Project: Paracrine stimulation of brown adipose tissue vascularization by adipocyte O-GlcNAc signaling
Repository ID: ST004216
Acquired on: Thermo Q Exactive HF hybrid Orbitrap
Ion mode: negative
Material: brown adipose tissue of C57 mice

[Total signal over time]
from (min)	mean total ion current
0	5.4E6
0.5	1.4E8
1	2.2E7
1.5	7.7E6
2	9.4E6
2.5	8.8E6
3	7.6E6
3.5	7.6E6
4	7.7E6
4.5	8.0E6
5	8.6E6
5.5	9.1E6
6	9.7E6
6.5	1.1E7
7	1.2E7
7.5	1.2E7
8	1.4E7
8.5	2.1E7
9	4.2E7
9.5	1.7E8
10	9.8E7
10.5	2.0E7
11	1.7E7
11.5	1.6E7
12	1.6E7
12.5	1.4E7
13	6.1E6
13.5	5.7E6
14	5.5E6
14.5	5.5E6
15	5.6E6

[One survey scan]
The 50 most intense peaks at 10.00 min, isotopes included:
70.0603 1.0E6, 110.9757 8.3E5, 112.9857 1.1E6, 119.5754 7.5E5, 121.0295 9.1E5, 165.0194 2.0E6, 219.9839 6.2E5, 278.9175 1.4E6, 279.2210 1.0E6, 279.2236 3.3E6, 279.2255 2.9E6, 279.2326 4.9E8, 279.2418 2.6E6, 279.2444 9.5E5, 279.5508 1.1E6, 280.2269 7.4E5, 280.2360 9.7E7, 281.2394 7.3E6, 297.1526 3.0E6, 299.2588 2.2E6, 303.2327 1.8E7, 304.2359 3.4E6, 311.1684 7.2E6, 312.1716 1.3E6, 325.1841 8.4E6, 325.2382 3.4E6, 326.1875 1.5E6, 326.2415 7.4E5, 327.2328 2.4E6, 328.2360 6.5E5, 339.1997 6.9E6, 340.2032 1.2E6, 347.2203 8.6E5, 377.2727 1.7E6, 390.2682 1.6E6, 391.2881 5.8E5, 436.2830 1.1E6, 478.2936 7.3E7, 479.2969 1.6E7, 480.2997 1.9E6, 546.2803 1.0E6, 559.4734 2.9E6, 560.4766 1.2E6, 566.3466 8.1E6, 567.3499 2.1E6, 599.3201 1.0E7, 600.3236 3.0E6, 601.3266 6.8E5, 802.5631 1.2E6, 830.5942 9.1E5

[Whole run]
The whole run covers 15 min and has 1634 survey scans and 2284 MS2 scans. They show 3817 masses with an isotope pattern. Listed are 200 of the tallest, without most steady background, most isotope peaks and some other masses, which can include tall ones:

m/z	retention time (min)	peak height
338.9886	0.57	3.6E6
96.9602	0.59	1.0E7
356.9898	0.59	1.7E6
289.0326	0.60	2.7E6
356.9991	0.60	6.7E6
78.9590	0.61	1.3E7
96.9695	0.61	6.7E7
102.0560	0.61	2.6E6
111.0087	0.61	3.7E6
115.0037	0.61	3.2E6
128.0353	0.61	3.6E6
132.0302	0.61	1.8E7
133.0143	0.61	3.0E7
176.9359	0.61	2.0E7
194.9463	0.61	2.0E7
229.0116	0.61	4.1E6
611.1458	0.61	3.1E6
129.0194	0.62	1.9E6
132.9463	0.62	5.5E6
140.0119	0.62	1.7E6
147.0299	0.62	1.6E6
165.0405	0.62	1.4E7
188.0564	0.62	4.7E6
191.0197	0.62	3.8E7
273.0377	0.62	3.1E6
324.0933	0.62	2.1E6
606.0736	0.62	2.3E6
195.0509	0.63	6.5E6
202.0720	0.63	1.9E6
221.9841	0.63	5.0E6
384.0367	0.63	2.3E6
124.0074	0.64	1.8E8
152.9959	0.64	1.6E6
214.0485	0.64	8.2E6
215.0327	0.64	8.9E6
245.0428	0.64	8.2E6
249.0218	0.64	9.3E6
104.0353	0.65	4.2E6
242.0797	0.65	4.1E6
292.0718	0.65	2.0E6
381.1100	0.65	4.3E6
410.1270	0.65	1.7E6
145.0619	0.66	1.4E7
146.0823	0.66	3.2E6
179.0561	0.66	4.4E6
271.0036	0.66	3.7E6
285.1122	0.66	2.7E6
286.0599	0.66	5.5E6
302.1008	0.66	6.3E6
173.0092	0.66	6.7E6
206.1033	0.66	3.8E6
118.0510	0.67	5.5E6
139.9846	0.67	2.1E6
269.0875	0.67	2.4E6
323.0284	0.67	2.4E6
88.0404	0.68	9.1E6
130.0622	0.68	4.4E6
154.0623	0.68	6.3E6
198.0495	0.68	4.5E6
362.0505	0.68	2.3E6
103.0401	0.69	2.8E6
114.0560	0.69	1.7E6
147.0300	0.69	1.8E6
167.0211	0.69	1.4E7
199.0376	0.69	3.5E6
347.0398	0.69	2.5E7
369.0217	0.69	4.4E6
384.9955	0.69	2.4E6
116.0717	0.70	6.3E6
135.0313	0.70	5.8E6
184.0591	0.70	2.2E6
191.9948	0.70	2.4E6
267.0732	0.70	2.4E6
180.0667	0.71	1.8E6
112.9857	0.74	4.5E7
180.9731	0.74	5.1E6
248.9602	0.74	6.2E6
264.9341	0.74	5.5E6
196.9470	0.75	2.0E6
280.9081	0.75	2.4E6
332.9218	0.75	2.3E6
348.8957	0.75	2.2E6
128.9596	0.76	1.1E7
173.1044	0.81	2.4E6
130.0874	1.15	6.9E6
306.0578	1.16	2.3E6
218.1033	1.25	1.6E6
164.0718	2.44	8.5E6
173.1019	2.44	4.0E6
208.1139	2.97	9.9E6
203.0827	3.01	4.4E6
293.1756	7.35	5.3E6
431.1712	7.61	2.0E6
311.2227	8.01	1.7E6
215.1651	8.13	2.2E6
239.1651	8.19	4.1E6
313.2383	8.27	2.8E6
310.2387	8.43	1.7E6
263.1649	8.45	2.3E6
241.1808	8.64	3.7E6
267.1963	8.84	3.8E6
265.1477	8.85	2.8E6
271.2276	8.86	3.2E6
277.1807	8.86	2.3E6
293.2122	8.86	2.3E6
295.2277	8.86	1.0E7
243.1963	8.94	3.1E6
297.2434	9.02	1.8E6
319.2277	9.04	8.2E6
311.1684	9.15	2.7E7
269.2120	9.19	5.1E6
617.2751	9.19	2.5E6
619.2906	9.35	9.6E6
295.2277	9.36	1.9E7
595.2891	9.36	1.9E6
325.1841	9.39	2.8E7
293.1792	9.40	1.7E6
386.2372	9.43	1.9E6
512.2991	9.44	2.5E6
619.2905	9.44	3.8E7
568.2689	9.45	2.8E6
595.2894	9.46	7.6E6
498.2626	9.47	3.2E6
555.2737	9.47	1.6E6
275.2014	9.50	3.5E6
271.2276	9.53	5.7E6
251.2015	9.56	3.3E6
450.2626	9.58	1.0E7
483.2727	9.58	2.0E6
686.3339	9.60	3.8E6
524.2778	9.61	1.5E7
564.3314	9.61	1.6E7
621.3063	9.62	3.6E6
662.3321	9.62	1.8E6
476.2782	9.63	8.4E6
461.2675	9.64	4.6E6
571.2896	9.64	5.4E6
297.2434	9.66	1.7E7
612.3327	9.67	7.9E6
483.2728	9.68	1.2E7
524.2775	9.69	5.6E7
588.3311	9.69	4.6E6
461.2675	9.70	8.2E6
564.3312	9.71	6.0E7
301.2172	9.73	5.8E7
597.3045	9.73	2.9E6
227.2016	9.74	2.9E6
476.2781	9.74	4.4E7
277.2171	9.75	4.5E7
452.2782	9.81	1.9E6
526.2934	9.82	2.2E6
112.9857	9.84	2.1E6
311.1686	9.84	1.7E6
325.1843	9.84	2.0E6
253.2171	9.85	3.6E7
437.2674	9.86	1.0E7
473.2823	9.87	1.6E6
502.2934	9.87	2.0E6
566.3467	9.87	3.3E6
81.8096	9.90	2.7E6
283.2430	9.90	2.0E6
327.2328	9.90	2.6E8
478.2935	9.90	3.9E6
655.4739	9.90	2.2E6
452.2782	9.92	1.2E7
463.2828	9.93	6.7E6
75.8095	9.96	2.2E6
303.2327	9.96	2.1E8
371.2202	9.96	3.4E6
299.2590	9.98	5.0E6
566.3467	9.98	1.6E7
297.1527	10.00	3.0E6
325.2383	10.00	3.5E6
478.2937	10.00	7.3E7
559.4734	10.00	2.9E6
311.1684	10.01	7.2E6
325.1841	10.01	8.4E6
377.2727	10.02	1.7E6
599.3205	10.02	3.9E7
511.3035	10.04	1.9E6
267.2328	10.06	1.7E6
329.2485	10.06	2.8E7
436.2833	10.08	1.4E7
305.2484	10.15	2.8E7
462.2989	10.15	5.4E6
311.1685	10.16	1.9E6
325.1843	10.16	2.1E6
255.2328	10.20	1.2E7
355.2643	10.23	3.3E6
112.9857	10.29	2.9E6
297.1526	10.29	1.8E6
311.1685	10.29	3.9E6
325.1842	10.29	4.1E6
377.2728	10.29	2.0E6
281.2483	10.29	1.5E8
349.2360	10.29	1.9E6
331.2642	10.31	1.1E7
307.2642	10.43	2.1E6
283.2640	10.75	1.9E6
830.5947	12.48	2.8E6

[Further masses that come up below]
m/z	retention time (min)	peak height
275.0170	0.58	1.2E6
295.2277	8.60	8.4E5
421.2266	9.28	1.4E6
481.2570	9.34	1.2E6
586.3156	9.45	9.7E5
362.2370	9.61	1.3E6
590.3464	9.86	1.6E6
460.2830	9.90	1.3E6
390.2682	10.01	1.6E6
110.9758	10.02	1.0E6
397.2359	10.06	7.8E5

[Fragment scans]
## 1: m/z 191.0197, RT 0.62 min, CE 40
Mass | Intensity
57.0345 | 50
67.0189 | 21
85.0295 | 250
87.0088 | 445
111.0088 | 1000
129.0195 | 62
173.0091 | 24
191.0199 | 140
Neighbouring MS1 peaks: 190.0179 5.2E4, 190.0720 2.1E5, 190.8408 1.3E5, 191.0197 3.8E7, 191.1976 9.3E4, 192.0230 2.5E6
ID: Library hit: Citric acid; C6H8O7; [M-H]-; O=C(O)CC(O)(CC(=O)O)C(=O)O. Stereochemistry is not determined.
Peak formulas, by exact mass: 57.0345 = C3H5O-; 85.0295 = C4H5O2-; 87.0088 = C3H3O3-; 111.0088 = C5H3O3- (loss of CH4O4); 129.0195 = C5H5O4- (loss of CH2O3); 173.0091 = C6H5O6- (loss of H2O); 191.0199 = C6H7O7- precursor

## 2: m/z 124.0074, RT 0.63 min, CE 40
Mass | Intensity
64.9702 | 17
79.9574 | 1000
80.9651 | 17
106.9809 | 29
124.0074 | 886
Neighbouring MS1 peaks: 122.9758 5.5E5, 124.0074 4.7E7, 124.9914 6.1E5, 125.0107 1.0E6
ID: [M-H]- of C2H7NO3S: Taurine, NCCS(=O)(=O)O. Estimated probability 0.97. Class: Organic sulfonic acids and derivatives.
Chance of each structure for C2H7NO3S [M-H]-: Taurine, NCCS(=O)(=O)O, p=97%; something else, p=3%

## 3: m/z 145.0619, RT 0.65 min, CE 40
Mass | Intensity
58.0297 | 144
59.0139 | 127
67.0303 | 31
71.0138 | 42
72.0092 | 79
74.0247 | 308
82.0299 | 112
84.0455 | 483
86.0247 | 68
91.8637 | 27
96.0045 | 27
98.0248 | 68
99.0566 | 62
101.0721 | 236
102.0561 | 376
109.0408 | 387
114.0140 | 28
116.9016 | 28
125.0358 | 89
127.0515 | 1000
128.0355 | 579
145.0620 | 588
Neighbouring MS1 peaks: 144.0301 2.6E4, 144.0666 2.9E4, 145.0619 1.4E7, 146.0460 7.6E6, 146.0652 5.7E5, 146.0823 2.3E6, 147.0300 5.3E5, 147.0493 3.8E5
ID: Putatively Glutamine (C5H10N2O3, [M-H]-): N=C(O)CCC(N)C(=O)O A positional isomer or stereoisomer could give the same spectrum. Belongs to Organic acids and derivatives / Carboxylic acids and derivatives.
Peak formulas, by exact mass: 58.0297 = C2H4NO- (loss of C3H5NO2); 59.0139 = C2H3O2- acetate or sugar cross-ring ion; 67.0303 = C3H3N2- (loss of C2H6O3); 71.0138 = C3H3O2- (loss of C2H6N2O); 72.0092 = C2H2NO2- (loss of C3H7NO); 74.0247 = C2H4NO2- glycinate; 82.0299 = C4H4NO- (loss of CH5NO2); 84.0455 = C4H6NO- (loss of CH3NO2); 86.0247 = C3H4NO2- (loss of C2H5NO); 98.0248 = C4H4NO2- (loss of CH5NO); 99.0566 = C4H7N2O- (loss of CH2O2); 101.0721 = C4H9N2O- (loss of CO2); 102.0561 = C4H8NO2- (loss of HNCO); 109.0408 = C5H5N2O- (loss of 2 H2O); 127.0515 = C5H7N2O2- (loss of H2O); 128.0355 = C5H6NO3- (loss of NH3); 145.0620 = C5H9N2O3- precursor

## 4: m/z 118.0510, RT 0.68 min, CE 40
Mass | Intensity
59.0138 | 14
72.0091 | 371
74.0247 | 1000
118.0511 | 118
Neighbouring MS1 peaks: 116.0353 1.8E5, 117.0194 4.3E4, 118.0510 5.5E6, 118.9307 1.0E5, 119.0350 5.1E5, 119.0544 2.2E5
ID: Likely threonine, CC(O)C(N)C(=O)O (C4H9NO3, [M-H]-). Estimated probability 0.73.
Chance of each structure for C4H9NO3 [M-H]-: threonine, CC(O)C(N)C(=O)O, p=73%; 2,3-dihydroxybutanamide, CC(O)C(O)C(N)=O, p=16%; something else, p=11%
Peak formulas, by exact mass: 72.0091 = C2H2NO2- (loss of C2H6O); 74.0247 = C2H4NO2- glycinate; 118.0511 = C4H8NO3- precursor

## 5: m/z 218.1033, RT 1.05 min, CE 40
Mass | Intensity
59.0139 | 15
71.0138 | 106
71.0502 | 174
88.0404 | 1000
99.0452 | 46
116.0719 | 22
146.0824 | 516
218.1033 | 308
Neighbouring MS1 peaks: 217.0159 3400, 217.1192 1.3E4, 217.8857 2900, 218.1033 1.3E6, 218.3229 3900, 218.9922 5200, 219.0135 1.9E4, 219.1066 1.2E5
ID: [M-H]- of pantothenic acid (C9H17NO5); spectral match. O=C(NCCC(=O)O)C(O)C(C)(C)CO.
Peak formulas, by exact mass: 59.0139 = C2H3O2- acetate or sugar cross-ring ion; 71.0138 = C3H3O2-; 71.0502 = C4H7O- (*C(C)(C)CO); 88.0404 = C3H6NO2-; 99.0452 = C5H7O2-; 116.0719 = C5H10NO2-; 146.0824 = C6H12NO3- (*NC(=O)C(O)C(C)(C)CO); 218.1033 = C9H16NO5- precursor

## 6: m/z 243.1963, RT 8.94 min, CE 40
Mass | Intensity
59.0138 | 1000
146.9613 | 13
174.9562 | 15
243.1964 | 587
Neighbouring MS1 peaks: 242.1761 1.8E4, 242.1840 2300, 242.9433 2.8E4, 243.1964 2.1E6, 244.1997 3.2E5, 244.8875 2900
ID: Tentatively hydroxytetradecanoate, CCCCCCCCCCCC(O)CC(=O)O or a related isomer (C14H28O3, [M-H]-). Estimated probability 0.51. Class: Fatty Acyls.
Chance of each structure for C14H28O3 [M-H]-: hydroxytetradecanoate, CCCCCCCCCCCC(O)CC(=O)O, p=39%; something else, p=61%
Peak formulas, by exact mass: 59.0138 = C2H3O2-; 243.1964 = C14H27O3- precursor

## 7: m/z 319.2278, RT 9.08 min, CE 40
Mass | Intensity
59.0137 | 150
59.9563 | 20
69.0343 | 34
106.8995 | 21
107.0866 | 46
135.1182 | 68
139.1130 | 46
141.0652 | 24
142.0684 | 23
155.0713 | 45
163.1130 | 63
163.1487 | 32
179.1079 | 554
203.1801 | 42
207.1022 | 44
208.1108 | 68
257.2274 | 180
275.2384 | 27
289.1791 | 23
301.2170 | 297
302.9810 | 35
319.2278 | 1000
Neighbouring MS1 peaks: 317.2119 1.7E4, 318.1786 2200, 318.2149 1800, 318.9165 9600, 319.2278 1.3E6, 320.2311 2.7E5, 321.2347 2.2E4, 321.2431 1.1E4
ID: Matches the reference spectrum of FA 20:4;O: C20H32O3, ion [M-H]-.
Peak formulas, by exact mass: 59.0137 = C2H3O2-; 69.0343 = C4H5O-; 107.0866 = C8H11-; 135.1182 = C10H15-; 139.1130 = C9H15O-; 163.1130 = C11H15O-; 163.1487 = C12H19-; 179.1079 = C11H15O2-; 203.1801 = C15H23-; 207.1022 = C12H15O3-; 208.1108 = C12H16O3-•; 257.2274 = C19H29- (loss of CH2O3); 275.2384 = C19H31O- (loss of CO2); 301.2170 = C20H29O2- (loss of H2O); 319.2278 = C20H31O3- precursor

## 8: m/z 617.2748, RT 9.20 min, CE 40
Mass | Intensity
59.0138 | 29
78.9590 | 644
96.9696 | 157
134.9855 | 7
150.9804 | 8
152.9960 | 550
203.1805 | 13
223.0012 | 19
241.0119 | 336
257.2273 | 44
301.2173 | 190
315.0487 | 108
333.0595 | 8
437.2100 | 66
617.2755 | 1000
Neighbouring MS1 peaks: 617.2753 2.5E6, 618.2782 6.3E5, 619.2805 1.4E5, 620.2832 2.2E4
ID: lysophosphatidylinositol; LPI 20:5; C29H47O12P; [M-H]-. The chain is known only by its carbons and double bonds.
Peak formulas, by exact mass: 59.0138 = C2H3O2-; 78.9590 = O3P-; 96.9696 = H2O4P-; 152.9960 = C3H6O5P-; 241.0119 = C6H10O8P-; 257.2273 = C19H29-; 301.2173 = C20H29O2-; 315.0487 = C9H16O10P-; 437.2100 = C23H34O6P-; 617.2755 = C29H46O12P- precursor

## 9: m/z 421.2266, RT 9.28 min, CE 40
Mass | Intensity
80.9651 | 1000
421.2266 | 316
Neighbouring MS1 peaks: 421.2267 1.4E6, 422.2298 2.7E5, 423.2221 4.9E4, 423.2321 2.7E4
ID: Tentatively Docusate, CCCCC(CC)COC(=O)CC(C(=O)OCC(CC)CCCC)S(=O)(=O)O (C20H38O7S, [M-H]-). Estimated probability 0.53. Class: Fatty Acyls. This scan alone may not settle the call.
Chance of each structure for C20H38O7S [M-H]-: Docusate, CCCCC(CC)COC(=O)CC(C(=O)OCC(CC)CCCC)S(=O)(=O)O, p=53%; 1,4-dioctoxy-1,4-dioxobutane-2-sulfonic acid, CCCCCCCCOC(=O)CC(C(=O)OCCCCCCCC)S(=O)(=O)O, p=10%; something else, p=37%
Peak formulas, by exact mass: 80.9651 = HO3S-; 421.2266 = C20H37O7S- precursor

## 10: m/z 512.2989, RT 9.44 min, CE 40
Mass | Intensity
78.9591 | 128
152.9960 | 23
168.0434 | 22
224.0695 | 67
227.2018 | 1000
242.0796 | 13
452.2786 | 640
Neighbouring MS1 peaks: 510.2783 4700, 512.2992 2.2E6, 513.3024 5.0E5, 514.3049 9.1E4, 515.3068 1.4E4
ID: [M+HCOO]- of LPC 14:0, C22H46NO7P (rule-based lipid annotation). Branching and the place of the chain on the backbone are not determined.
Peak formulas, by exact mass: 78.9591 = O3P-; 224.0695 = C7H15NO5P-; 227.2018 = C14H27O2-; 452.2786 = C21H43NO7P- (loss of C2H4O2)

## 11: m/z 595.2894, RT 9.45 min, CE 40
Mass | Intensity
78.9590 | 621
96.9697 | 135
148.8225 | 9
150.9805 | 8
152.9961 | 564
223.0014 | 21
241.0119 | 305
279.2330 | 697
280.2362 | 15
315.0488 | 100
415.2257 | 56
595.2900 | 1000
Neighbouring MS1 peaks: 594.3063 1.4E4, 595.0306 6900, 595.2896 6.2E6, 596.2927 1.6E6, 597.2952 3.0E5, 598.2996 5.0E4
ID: Level 3: LPI 18:2 | C27H49O12P | [M-H]-. The chain is known only by its carbons and double bonds.
Peak formulas, by exact mass: 78.9590 = O3P-; 96.9697 = H2O4P-; 152.9961 = C3H6O5P-; 241.0119 = C6H10O8P-; 279.2330 = C18H31O2-; 315.0488 = C9H16O10P-; 415.2257 = C21H36O6P-; 595.2900 = C27H48O12P- precursor

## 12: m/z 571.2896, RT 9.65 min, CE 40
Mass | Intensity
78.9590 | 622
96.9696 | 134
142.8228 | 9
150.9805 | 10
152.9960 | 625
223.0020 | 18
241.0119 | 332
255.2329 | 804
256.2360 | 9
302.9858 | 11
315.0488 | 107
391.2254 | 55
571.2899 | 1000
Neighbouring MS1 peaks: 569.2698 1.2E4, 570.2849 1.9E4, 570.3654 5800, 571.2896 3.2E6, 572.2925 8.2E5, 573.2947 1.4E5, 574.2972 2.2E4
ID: Fragments are those of a lysophosphatidylinositol. Mass fits LPI 16:0, C25H49O12P, as [M-H]-. The spectrum gives chain length, not branching or attachment site.
Peak formulas, by exact mass: 78.9590 = O3P-; 96.9696 = H2O4P-; 152.9960 = C3H6O5P-; 241.0119 = C6H10O8P-; 255.2329 = C16H31O2-; 315.0488 = C9H16O10P-; 391.2254 = C19H36O6P-; 571.2899 = C25H48O12P- precursor

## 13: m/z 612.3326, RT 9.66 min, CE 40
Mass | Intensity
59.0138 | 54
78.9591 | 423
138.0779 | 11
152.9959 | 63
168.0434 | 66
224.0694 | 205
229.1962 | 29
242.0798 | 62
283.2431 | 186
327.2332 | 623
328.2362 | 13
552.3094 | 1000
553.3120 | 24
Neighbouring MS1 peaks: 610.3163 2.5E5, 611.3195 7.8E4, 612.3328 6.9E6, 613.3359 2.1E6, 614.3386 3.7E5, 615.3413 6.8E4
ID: LPC 22:6, C30H50NO7P, [M+HCOO]-; lysophosphatidylcholine by its class-specific fragments.
Peak formulas, by exact mass: 59.0138 = C2H3O2-; 78.9591 = O3P-; 152.9959 = C3H6O5P-; 168.0434 = C4H11NO4P-; 224.0694 = C7H15NO5P-; 242.0798 = C7H17NO6P-; 283.2431 = C21H31-; 327.2332 = C22H31O2-; 552.3094 = C29H47NO7P- (loss of C2H4O2)

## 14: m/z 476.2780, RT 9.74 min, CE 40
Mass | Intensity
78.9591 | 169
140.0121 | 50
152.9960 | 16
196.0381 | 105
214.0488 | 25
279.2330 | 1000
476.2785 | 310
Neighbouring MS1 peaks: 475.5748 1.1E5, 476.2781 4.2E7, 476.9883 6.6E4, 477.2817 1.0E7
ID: [M-H]- of LPE 18:2, C23H44NO7P (rule-based lipid annotation).
Peak formulas, by exact mass: 78.9591 = O3P-; 140.0121 = C2H7NO4P-; 196.0381 = C5H11NO5P-; 279.2330 = C18H31O2-; 476.2785 = C23H43NO7P- precursor

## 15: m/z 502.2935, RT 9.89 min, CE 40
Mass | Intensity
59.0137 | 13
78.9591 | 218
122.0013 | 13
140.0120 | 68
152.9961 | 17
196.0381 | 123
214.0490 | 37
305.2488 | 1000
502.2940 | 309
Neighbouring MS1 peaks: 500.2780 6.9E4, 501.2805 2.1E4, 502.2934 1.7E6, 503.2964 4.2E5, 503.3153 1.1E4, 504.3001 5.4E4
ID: lysophosphatidylethanolamine; LPE 20:3; C25H46NO7P; [M-H]-.
Peak formulas, by exact mass: 78.9591 = O3P-; 140.0120 = C2H7NO4P-; 196.0381 = C5H11NO5P-; 305.2488 = C20H33O2-; 502.2940 = C25H45NO7P- precursor

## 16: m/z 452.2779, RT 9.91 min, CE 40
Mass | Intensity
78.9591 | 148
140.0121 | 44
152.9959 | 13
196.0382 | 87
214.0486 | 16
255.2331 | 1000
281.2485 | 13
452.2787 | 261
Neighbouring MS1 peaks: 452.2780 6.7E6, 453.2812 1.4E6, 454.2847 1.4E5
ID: Level 3: LPE 16:0 | C21H44NO7P | [M-H]-.
Peak formulas, by exact mass: 78.9591 = O3P-; 140.0121 = C2H7NO4P-; 196.0382 = C5H11NO5P-; 255.2331 = C16H31O2-; 452.2787 = C21H43NO7P- precursor

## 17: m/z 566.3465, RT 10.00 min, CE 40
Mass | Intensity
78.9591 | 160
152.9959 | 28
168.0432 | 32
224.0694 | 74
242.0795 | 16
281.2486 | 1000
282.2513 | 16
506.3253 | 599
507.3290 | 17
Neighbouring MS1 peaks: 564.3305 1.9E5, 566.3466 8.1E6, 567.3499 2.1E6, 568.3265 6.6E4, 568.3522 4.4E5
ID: LPC 18:1, C26H52NO7P, [M+HCOO]-; lysophosphatidylcholine by its class-specific fragments. The chain is known only by its carbons and double bonds.
Peak formulas, by exact mass: 78.9591 = O3P-; 224.0694 = C7H15NO5P-; 281.2486 = C18H33O2-; 506.3253 = C25H49NO7P- (loss of C2H4O2)

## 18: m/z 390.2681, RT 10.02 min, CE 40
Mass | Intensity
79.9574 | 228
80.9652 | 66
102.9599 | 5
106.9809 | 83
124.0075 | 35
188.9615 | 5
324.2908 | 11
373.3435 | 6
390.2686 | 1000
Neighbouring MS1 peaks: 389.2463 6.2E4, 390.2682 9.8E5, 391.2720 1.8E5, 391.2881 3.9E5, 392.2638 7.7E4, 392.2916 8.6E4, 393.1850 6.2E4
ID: Tentatively Tau-C18:0, CCCCCCCCCCCCCCCCCC(=O)NCCS(=O)(=O)O or a related isomer (C20H41NO4S, [M-H]-). Estimated probability 0.60. Class: Fatty Acyls.
Peak formulas, by exact mass: 80.9652 = HO3S-; 106.9809 = C2H3O3S-; 124.0075 = C2H6NO3S-; 324.2908 = C20H38NO2- (loss of H2O2S); 390.2686 = C20H40NO4S- precursor

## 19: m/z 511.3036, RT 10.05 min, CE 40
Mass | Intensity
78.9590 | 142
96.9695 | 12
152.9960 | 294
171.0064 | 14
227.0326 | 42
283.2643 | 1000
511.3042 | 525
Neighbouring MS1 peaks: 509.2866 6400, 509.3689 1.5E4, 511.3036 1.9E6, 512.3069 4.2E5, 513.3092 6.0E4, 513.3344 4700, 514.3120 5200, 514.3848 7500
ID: [M-H]- of LPG 18:0, C24H49O9P (rule-based lipid annotation).
Peak formulas, by exact mass: 78.9590 = O3P-; 152.9960 = C3H6O5P-; 227.0326 = C6H12O7P-; 283.2643 = C18H35O2-; 511.3042 = C24H48O9P- precursor

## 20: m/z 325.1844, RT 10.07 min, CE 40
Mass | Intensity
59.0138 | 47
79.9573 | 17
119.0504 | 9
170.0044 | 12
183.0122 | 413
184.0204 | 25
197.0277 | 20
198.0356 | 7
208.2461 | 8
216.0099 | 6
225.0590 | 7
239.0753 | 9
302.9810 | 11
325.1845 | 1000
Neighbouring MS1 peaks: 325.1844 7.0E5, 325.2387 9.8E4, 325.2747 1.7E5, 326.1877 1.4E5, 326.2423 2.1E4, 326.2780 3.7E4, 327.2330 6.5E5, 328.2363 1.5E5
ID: Tentatively 4-dodecan-6-ylbenzenesulfonic acid, CCCCCCC(CCCCC)c1ccc(S(=O)(=O)O)cc1 or a related isomer (C18H30O3S, [M-H]-). Estimated probability 0.52. Class: Benzene and substituted derivatives.
Peak formulas, by exact mass: 59.0138 = C2H3O2-; 183.0122 = C8H7O3S-; 197.0277 = C9H9O3S-; 325.1845 = C18H29O3S- precursor

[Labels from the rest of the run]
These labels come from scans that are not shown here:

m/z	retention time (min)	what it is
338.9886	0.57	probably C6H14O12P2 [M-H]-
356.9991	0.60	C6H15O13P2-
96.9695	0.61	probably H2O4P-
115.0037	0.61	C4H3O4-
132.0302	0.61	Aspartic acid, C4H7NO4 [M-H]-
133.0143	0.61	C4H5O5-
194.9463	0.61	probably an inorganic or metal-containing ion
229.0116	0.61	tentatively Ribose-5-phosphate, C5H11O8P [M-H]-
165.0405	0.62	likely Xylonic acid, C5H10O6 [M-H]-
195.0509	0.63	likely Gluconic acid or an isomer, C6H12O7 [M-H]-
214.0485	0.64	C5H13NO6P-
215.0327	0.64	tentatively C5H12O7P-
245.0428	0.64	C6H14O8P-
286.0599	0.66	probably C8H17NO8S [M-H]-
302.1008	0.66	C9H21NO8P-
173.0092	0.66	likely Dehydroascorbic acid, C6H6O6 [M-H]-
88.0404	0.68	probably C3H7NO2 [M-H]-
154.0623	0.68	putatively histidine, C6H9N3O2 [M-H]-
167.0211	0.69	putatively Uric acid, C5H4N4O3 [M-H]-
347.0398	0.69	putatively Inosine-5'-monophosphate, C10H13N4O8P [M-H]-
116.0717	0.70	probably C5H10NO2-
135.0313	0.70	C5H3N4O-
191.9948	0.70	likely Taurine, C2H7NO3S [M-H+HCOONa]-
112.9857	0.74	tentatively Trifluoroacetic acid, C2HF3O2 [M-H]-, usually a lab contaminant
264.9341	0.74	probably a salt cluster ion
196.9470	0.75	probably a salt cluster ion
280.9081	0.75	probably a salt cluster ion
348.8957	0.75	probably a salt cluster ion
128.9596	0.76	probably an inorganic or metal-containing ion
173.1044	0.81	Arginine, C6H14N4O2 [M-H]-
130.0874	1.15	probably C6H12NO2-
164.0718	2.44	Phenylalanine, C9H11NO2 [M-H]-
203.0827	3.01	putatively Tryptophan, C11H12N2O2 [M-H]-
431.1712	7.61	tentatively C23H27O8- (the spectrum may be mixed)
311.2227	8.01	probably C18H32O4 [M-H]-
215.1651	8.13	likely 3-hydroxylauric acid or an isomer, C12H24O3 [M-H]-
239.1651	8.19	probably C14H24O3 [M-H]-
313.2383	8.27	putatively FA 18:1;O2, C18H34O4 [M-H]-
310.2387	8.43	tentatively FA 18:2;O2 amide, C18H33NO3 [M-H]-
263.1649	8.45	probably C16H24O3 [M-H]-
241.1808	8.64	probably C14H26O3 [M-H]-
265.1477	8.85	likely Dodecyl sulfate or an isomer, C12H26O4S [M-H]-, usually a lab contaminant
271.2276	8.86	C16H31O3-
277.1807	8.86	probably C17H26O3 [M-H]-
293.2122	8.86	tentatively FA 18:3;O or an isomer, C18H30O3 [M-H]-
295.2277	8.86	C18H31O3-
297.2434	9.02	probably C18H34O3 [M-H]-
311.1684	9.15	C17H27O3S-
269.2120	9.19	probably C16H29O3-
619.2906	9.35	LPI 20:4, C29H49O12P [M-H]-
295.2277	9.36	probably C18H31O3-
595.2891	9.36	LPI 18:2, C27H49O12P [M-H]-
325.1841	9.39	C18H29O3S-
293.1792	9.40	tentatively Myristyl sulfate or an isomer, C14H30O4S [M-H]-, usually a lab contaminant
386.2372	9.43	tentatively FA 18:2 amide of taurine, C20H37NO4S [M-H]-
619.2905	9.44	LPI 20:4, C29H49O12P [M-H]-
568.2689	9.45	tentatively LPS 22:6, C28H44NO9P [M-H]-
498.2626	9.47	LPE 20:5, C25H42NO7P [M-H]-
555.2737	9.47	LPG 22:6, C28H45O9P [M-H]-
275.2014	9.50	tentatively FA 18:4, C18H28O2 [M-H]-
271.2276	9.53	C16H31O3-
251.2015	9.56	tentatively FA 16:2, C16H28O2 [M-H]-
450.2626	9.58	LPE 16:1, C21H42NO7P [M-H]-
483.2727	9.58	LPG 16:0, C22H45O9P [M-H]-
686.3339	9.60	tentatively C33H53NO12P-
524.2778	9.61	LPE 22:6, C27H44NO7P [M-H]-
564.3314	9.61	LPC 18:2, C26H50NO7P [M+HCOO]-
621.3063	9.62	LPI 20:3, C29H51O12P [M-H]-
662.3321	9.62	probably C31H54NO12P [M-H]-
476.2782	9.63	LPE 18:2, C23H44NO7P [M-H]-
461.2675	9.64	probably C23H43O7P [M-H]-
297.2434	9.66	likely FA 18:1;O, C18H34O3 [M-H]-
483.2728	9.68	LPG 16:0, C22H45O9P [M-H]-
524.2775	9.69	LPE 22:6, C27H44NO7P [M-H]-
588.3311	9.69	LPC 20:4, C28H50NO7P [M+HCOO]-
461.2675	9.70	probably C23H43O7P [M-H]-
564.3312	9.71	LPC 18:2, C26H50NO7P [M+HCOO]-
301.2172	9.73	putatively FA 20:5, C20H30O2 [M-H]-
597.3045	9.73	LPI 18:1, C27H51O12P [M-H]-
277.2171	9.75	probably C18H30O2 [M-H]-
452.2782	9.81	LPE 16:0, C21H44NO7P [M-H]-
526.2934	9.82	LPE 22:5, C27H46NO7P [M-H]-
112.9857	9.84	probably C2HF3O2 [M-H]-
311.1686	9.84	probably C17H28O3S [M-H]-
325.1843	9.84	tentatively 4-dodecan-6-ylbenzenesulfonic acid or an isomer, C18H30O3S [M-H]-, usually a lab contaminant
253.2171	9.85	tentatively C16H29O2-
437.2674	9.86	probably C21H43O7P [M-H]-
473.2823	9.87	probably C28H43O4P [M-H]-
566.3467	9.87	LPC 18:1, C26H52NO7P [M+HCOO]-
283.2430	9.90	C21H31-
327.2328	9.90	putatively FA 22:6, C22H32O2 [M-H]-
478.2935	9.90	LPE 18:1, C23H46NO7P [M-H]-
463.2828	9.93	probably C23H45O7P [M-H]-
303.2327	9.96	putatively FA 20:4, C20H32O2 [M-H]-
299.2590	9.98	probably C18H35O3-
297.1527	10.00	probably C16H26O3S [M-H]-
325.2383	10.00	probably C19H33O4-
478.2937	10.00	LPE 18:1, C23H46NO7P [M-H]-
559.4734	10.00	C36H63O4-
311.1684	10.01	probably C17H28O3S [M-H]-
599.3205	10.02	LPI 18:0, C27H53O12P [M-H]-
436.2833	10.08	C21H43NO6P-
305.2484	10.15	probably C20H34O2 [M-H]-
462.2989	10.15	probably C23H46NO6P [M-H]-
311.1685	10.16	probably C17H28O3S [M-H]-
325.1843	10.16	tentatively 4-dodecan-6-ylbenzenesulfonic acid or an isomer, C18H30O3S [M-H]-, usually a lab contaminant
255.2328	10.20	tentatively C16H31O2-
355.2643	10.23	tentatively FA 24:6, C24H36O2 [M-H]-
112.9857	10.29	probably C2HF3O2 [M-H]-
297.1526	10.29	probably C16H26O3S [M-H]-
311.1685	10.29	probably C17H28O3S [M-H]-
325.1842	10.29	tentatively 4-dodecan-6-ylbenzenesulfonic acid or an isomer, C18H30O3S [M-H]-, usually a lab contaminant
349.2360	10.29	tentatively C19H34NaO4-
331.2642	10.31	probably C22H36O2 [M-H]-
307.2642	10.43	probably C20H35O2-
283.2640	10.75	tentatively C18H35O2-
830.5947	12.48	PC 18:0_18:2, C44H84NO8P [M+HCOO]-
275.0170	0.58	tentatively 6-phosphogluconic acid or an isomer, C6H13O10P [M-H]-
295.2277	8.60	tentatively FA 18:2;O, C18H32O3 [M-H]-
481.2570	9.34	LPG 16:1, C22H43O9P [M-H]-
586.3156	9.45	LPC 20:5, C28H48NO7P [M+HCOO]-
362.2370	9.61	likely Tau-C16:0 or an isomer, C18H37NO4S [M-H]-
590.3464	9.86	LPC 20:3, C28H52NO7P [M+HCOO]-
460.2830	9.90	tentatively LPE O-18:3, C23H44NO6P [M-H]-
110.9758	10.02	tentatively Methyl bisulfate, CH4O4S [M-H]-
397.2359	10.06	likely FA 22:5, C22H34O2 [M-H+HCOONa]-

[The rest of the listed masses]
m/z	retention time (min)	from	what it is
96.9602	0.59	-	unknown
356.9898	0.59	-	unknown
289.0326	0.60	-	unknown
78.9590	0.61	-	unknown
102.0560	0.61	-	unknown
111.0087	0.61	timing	probably an in-source fragment of the molecule that gives 191.0197 (putatively Citric acid)
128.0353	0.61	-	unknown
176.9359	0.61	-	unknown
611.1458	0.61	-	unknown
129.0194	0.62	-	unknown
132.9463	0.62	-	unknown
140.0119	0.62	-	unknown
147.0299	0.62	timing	probably [M-H-H2O]- of the molecule that gives 165.0405 (likely Xylonic acid)
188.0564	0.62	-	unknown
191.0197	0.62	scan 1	putatively Citric acid, C6H8O7 [M-H]-
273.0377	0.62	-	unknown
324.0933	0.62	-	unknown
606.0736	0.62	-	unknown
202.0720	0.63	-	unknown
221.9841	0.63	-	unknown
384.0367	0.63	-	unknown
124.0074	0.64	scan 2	Taurine, C2H7NO3S [M-H]-
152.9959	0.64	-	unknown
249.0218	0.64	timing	probably [2M-H]- of the molecule that gives 124.0074 (Taurine)
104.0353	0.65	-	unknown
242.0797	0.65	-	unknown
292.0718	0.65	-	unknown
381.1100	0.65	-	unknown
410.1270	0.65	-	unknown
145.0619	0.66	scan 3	putatively Glutamine, C5H10N2O3 [M-H]-
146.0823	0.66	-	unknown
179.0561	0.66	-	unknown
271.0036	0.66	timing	probably [2M+Na-2H]- of the molecule that gives 124.0074 (Taurine)
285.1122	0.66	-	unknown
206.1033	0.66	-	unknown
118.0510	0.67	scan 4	likely threonine, C4H9NO3 [M-H]-
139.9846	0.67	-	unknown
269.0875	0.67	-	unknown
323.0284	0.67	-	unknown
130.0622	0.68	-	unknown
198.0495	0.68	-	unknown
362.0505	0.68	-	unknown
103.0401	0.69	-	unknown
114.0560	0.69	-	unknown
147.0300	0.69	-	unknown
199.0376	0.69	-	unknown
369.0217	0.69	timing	probably [M+Na-2H]- of the molecule that gives 347.0398 (putatively Inosine-5'-monophosphate)
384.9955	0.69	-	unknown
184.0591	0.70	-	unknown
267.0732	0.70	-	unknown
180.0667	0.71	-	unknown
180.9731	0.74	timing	probably [M-H+HCOONa]- of the molecule that gives 112.9857 (tentatively Trifluoroacetic acid), usually a lab contaminant
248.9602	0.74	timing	probably [2M+Na-2H]- of the molecule that gives 112.9857 (tentatively Trifluoroacetic acid), usually a lab contaminant
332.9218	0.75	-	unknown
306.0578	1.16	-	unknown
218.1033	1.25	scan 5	putatively pantothenic acid, C9H17NO5 [M-H]-
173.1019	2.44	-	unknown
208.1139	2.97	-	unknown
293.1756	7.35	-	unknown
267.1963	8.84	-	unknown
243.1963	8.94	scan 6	tentatively hydroxytetradecanoate or an isomer, C14H28O3 [M-H]-
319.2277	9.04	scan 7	putatively FA 20:4;O, C20H32O3 [M-H]-
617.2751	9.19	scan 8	LPI 20:5, C29H47O12P [M-H]-
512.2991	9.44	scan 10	LPC 14:0, C22H46NO7P [M+HCOO]-
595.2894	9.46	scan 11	LPI 18:2, C27H49O12P [M-H]-
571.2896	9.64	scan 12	LPI 16:0, C25H49O12P [M-H]-
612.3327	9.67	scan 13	LPC 22:6, C30H50NO7P [M+HCOO]-
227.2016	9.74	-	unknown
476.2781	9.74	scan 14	LPE 18:2, C23H44NO7P [M-H]-
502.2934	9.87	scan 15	LPE 20:3, C25H46NO7P [M-H]-
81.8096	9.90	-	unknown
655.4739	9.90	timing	probably [2M-H]- of the molecule that gives 327.2328 (putatively FA 22:6)
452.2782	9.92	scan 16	LPE 16:0, C21H44NO7P [M-H]-
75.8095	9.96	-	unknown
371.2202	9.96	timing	probably [M-H+HCOONa]- of the molecule that gives 303.2327 (putatively FA 20:4)
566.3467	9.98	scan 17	LPC 18:1, C26H52NO7P [M+HCOO]-
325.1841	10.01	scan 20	tentatively 4-dodecan-6-ylbenzenesulfonic acid or an isomer, C18H30O3S [M-H]-, usually a lab contaminant
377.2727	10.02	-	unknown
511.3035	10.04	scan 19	LPG 18:0, C24H49O9P [M-H]-
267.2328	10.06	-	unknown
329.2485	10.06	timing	probably [M-H]- of the molecule that gives 397.2359 (likely FA 22:5)
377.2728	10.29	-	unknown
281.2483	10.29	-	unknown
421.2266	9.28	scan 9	tentatively Docusate, C20H38O7S [M-H]-, usually a lab contaminant
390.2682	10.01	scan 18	tentatively Tau-C18:0 or an isomer, C20H41NO4S [M-H]-

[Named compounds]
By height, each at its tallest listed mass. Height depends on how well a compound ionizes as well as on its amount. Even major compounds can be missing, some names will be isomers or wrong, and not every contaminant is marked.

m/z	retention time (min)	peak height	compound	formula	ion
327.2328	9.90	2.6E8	putatively FA 22:6	C22H32O2	[M-H]-
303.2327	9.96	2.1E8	putatively FA 20:4	C20H32O2	[M-H]-
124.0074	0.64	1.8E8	Taurine	C2H7NO3S	[M-H]-
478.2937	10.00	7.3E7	LPE 18:1	C23H46NO7P	[M-H]-
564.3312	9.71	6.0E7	LPC 18:2	C26H50NO7P	[M+HCOO]-
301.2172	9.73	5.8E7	putatively FA 20:5	C20H30O2	[M-H]-
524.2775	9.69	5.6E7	LPE 22:6	C27H44NO7P	[M-H]-
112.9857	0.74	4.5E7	tentatively Trifluoroacetic acid, usually a lab contaminant	C2HF3O2	[M-H]-
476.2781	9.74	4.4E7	LPE 18:2	C23H44NO7P	[M-H]-
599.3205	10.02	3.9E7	LPI 18:0	C27H53O12P	[M-H]-
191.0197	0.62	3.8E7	putatively Citric acid	C6H8O7	[M-H]-
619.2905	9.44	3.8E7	LPI 20:4	C29H49O12P	[M-H]-
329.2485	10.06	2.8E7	likely FA 22:5	C22H34O2	probably [M-H]-
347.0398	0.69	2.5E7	putatively Inosine-5'-monophosphate	C10H13N4O8P	[M-H]-
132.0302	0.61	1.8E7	Aspartic acid	C4H7NO4	[M-H]-
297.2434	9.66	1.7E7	likely FA 18:1;O	C18H34O3	[M-H]-
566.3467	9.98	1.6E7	LPC 18:1	C26H52NO7P	[M+HCOO]-
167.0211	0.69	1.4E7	putatively Uric acid	C5H4N4O3	[M-H]-
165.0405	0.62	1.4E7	likely Xylonic acid	C5H10O6	[M-H]-
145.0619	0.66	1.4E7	putatively Glutamine	C5H10N2O3	[M-H]-
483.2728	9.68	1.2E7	LPG 16:0	C22H45O9P	[M-H]-
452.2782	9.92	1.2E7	LPE 16:0	C21H44NO7P	[M-H]-
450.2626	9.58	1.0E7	LPE 16:1	C21H42NO7P	[M-H]-
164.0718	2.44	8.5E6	Phenylalanine	C9H11NO2	[M-H]-
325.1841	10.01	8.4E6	tentatively 4-dodecan-6-ylbenzenesulfonic acid or an isomer, usually a lab contaminant	C18H30O3S	[M-H]-
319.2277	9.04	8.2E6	putatively FA 20:4;O	C20H32O3	[M-H]-
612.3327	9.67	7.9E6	LPC 22:6	C30H50NO7P	[M+HCOO]-
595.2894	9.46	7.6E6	LPI 18:2	C27H49O12P	[M-H]-
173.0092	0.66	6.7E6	likely Dehydroascorbic acid	C6H6O6	[M-H]-
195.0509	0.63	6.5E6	likely Gluconic acid or an isomer	C6H12O7	[M-H]-
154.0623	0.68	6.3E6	putatively histidine	C6H9N3O2	[M-H]-
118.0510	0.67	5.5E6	likely threonine	C4H9NO3	[M-H]-
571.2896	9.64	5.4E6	LPI 16:0	C25H49O12P	[M-H]-
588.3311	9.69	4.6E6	LPC 20:4	C28H50NO7P	[M+HCOO]-
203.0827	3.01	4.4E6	putatively Tryptophan	C11H12N2O2	[M-H]-
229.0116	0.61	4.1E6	tentatively Ribose-5-phosphate	C5H11O8P	[M-H]-
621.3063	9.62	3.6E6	LPI 20:3	C29H51O12P	[M-H]-
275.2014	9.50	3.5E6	tentatively FA 18:4	C18H28O2	[M-H]-
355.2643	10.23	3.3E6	tentatively FA 24:6	C24H36O2	[M-H]-
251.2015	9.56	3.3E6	tentatively FA 16:2	C16H28O2	[M-H]-
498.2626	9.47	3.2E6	LPE 20:5	C25H42NO7P	[M-H]-
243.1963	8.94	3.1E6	tentatively hydroxytetradecanoate or an isomer	C14H28O3	[M-H]-
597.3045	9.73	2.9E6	LPI 18:1	C27H51O12P	[M-H]-
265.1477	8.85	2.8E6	likely Dodecyl sulfate or an isomer, usually a lab contaminant	C12H26O4S	[M-H]-
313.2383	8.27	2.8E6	putatively FA 18:1;O2	C18H34O4	[M-H]-
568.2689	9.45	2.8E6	tentatively LPS 22:6	C28H44NO9P	[M-H]-
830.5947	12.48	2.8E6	PC 18:0_18:2	C44H84NO8P	[M+HCOO]-
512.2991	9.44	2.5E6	LPC 14:0	C22H46NO7P	[M+HCOO]-
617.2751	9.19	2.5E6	LPI 20:5	C29H47O12P	[M-H]-
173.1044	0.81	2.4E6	Arginine	C6H14N4O2	[M-H]-
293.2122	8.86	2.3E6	tentatively FA 18:3;O or an isomer	C18H30O3	[M-H]-
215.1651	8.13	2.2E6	likely 3-hydroxylauric acid or an isomer	C12H24O3	[M-H]-
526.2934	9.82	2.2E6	LPE 22:5	C27H46NO7P	[M-H]-
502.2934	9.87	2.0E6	LPE 20:3	C25H46NO7P	[M-H]-
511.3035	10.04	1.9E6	LPG 18:0	C24H49O9P	[M-H]-
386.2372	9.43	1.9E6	tentatively FA 18:2 amide of taurine	C20H37NO4S	[M-H]-
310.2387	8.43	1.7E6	tentatively FA 18:2;O2 amide	C18H33NO3	[M-H]-
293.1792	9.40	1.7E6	tentatively Myristyl sulfate or an isomer, usually a lab contaminant	C14H30O4S	[M-H]-
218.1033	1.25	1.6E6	putatively pantothenic acid	C9H17NO5	[M-H]-
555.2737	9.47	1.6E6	LPG 22:6	C28H45O9P	[M-H]-
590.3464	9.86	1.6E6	LPC 20:3	C28H52NO7P	[M+HCOO]-
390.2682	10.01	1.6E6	tentatively Tau-C18:0 or an isomer	C20H41NO4S	[M-H]-
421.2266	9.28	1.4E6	tentatively Docusate, usually a lab contaminant	C20H38O7S	[M-H]-
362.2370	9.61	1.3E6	likely Tau-C16:0 or an isomer	C18H37NO4S	[M-H]-
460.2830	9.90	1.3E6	tentatively LPE O-18:3	C23H44NO6P	[M-H]-
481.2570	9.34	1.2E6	LPG 16:1	C22H43O9P	[M-H]-
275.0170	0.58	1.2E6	tentatively 6-phosphogluconic acid or an isomer	C6H13O10P	[M-H]-
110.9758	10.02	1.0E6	tentatively Methyl bisulfate	CH4O4S	[M-H]-
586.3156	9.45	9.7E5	LPC 20:5	C28H48NO7P	[M+HCOO]-
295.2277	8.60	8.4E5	tentatively FA 18:2;O	C18H32O3	[M-H]-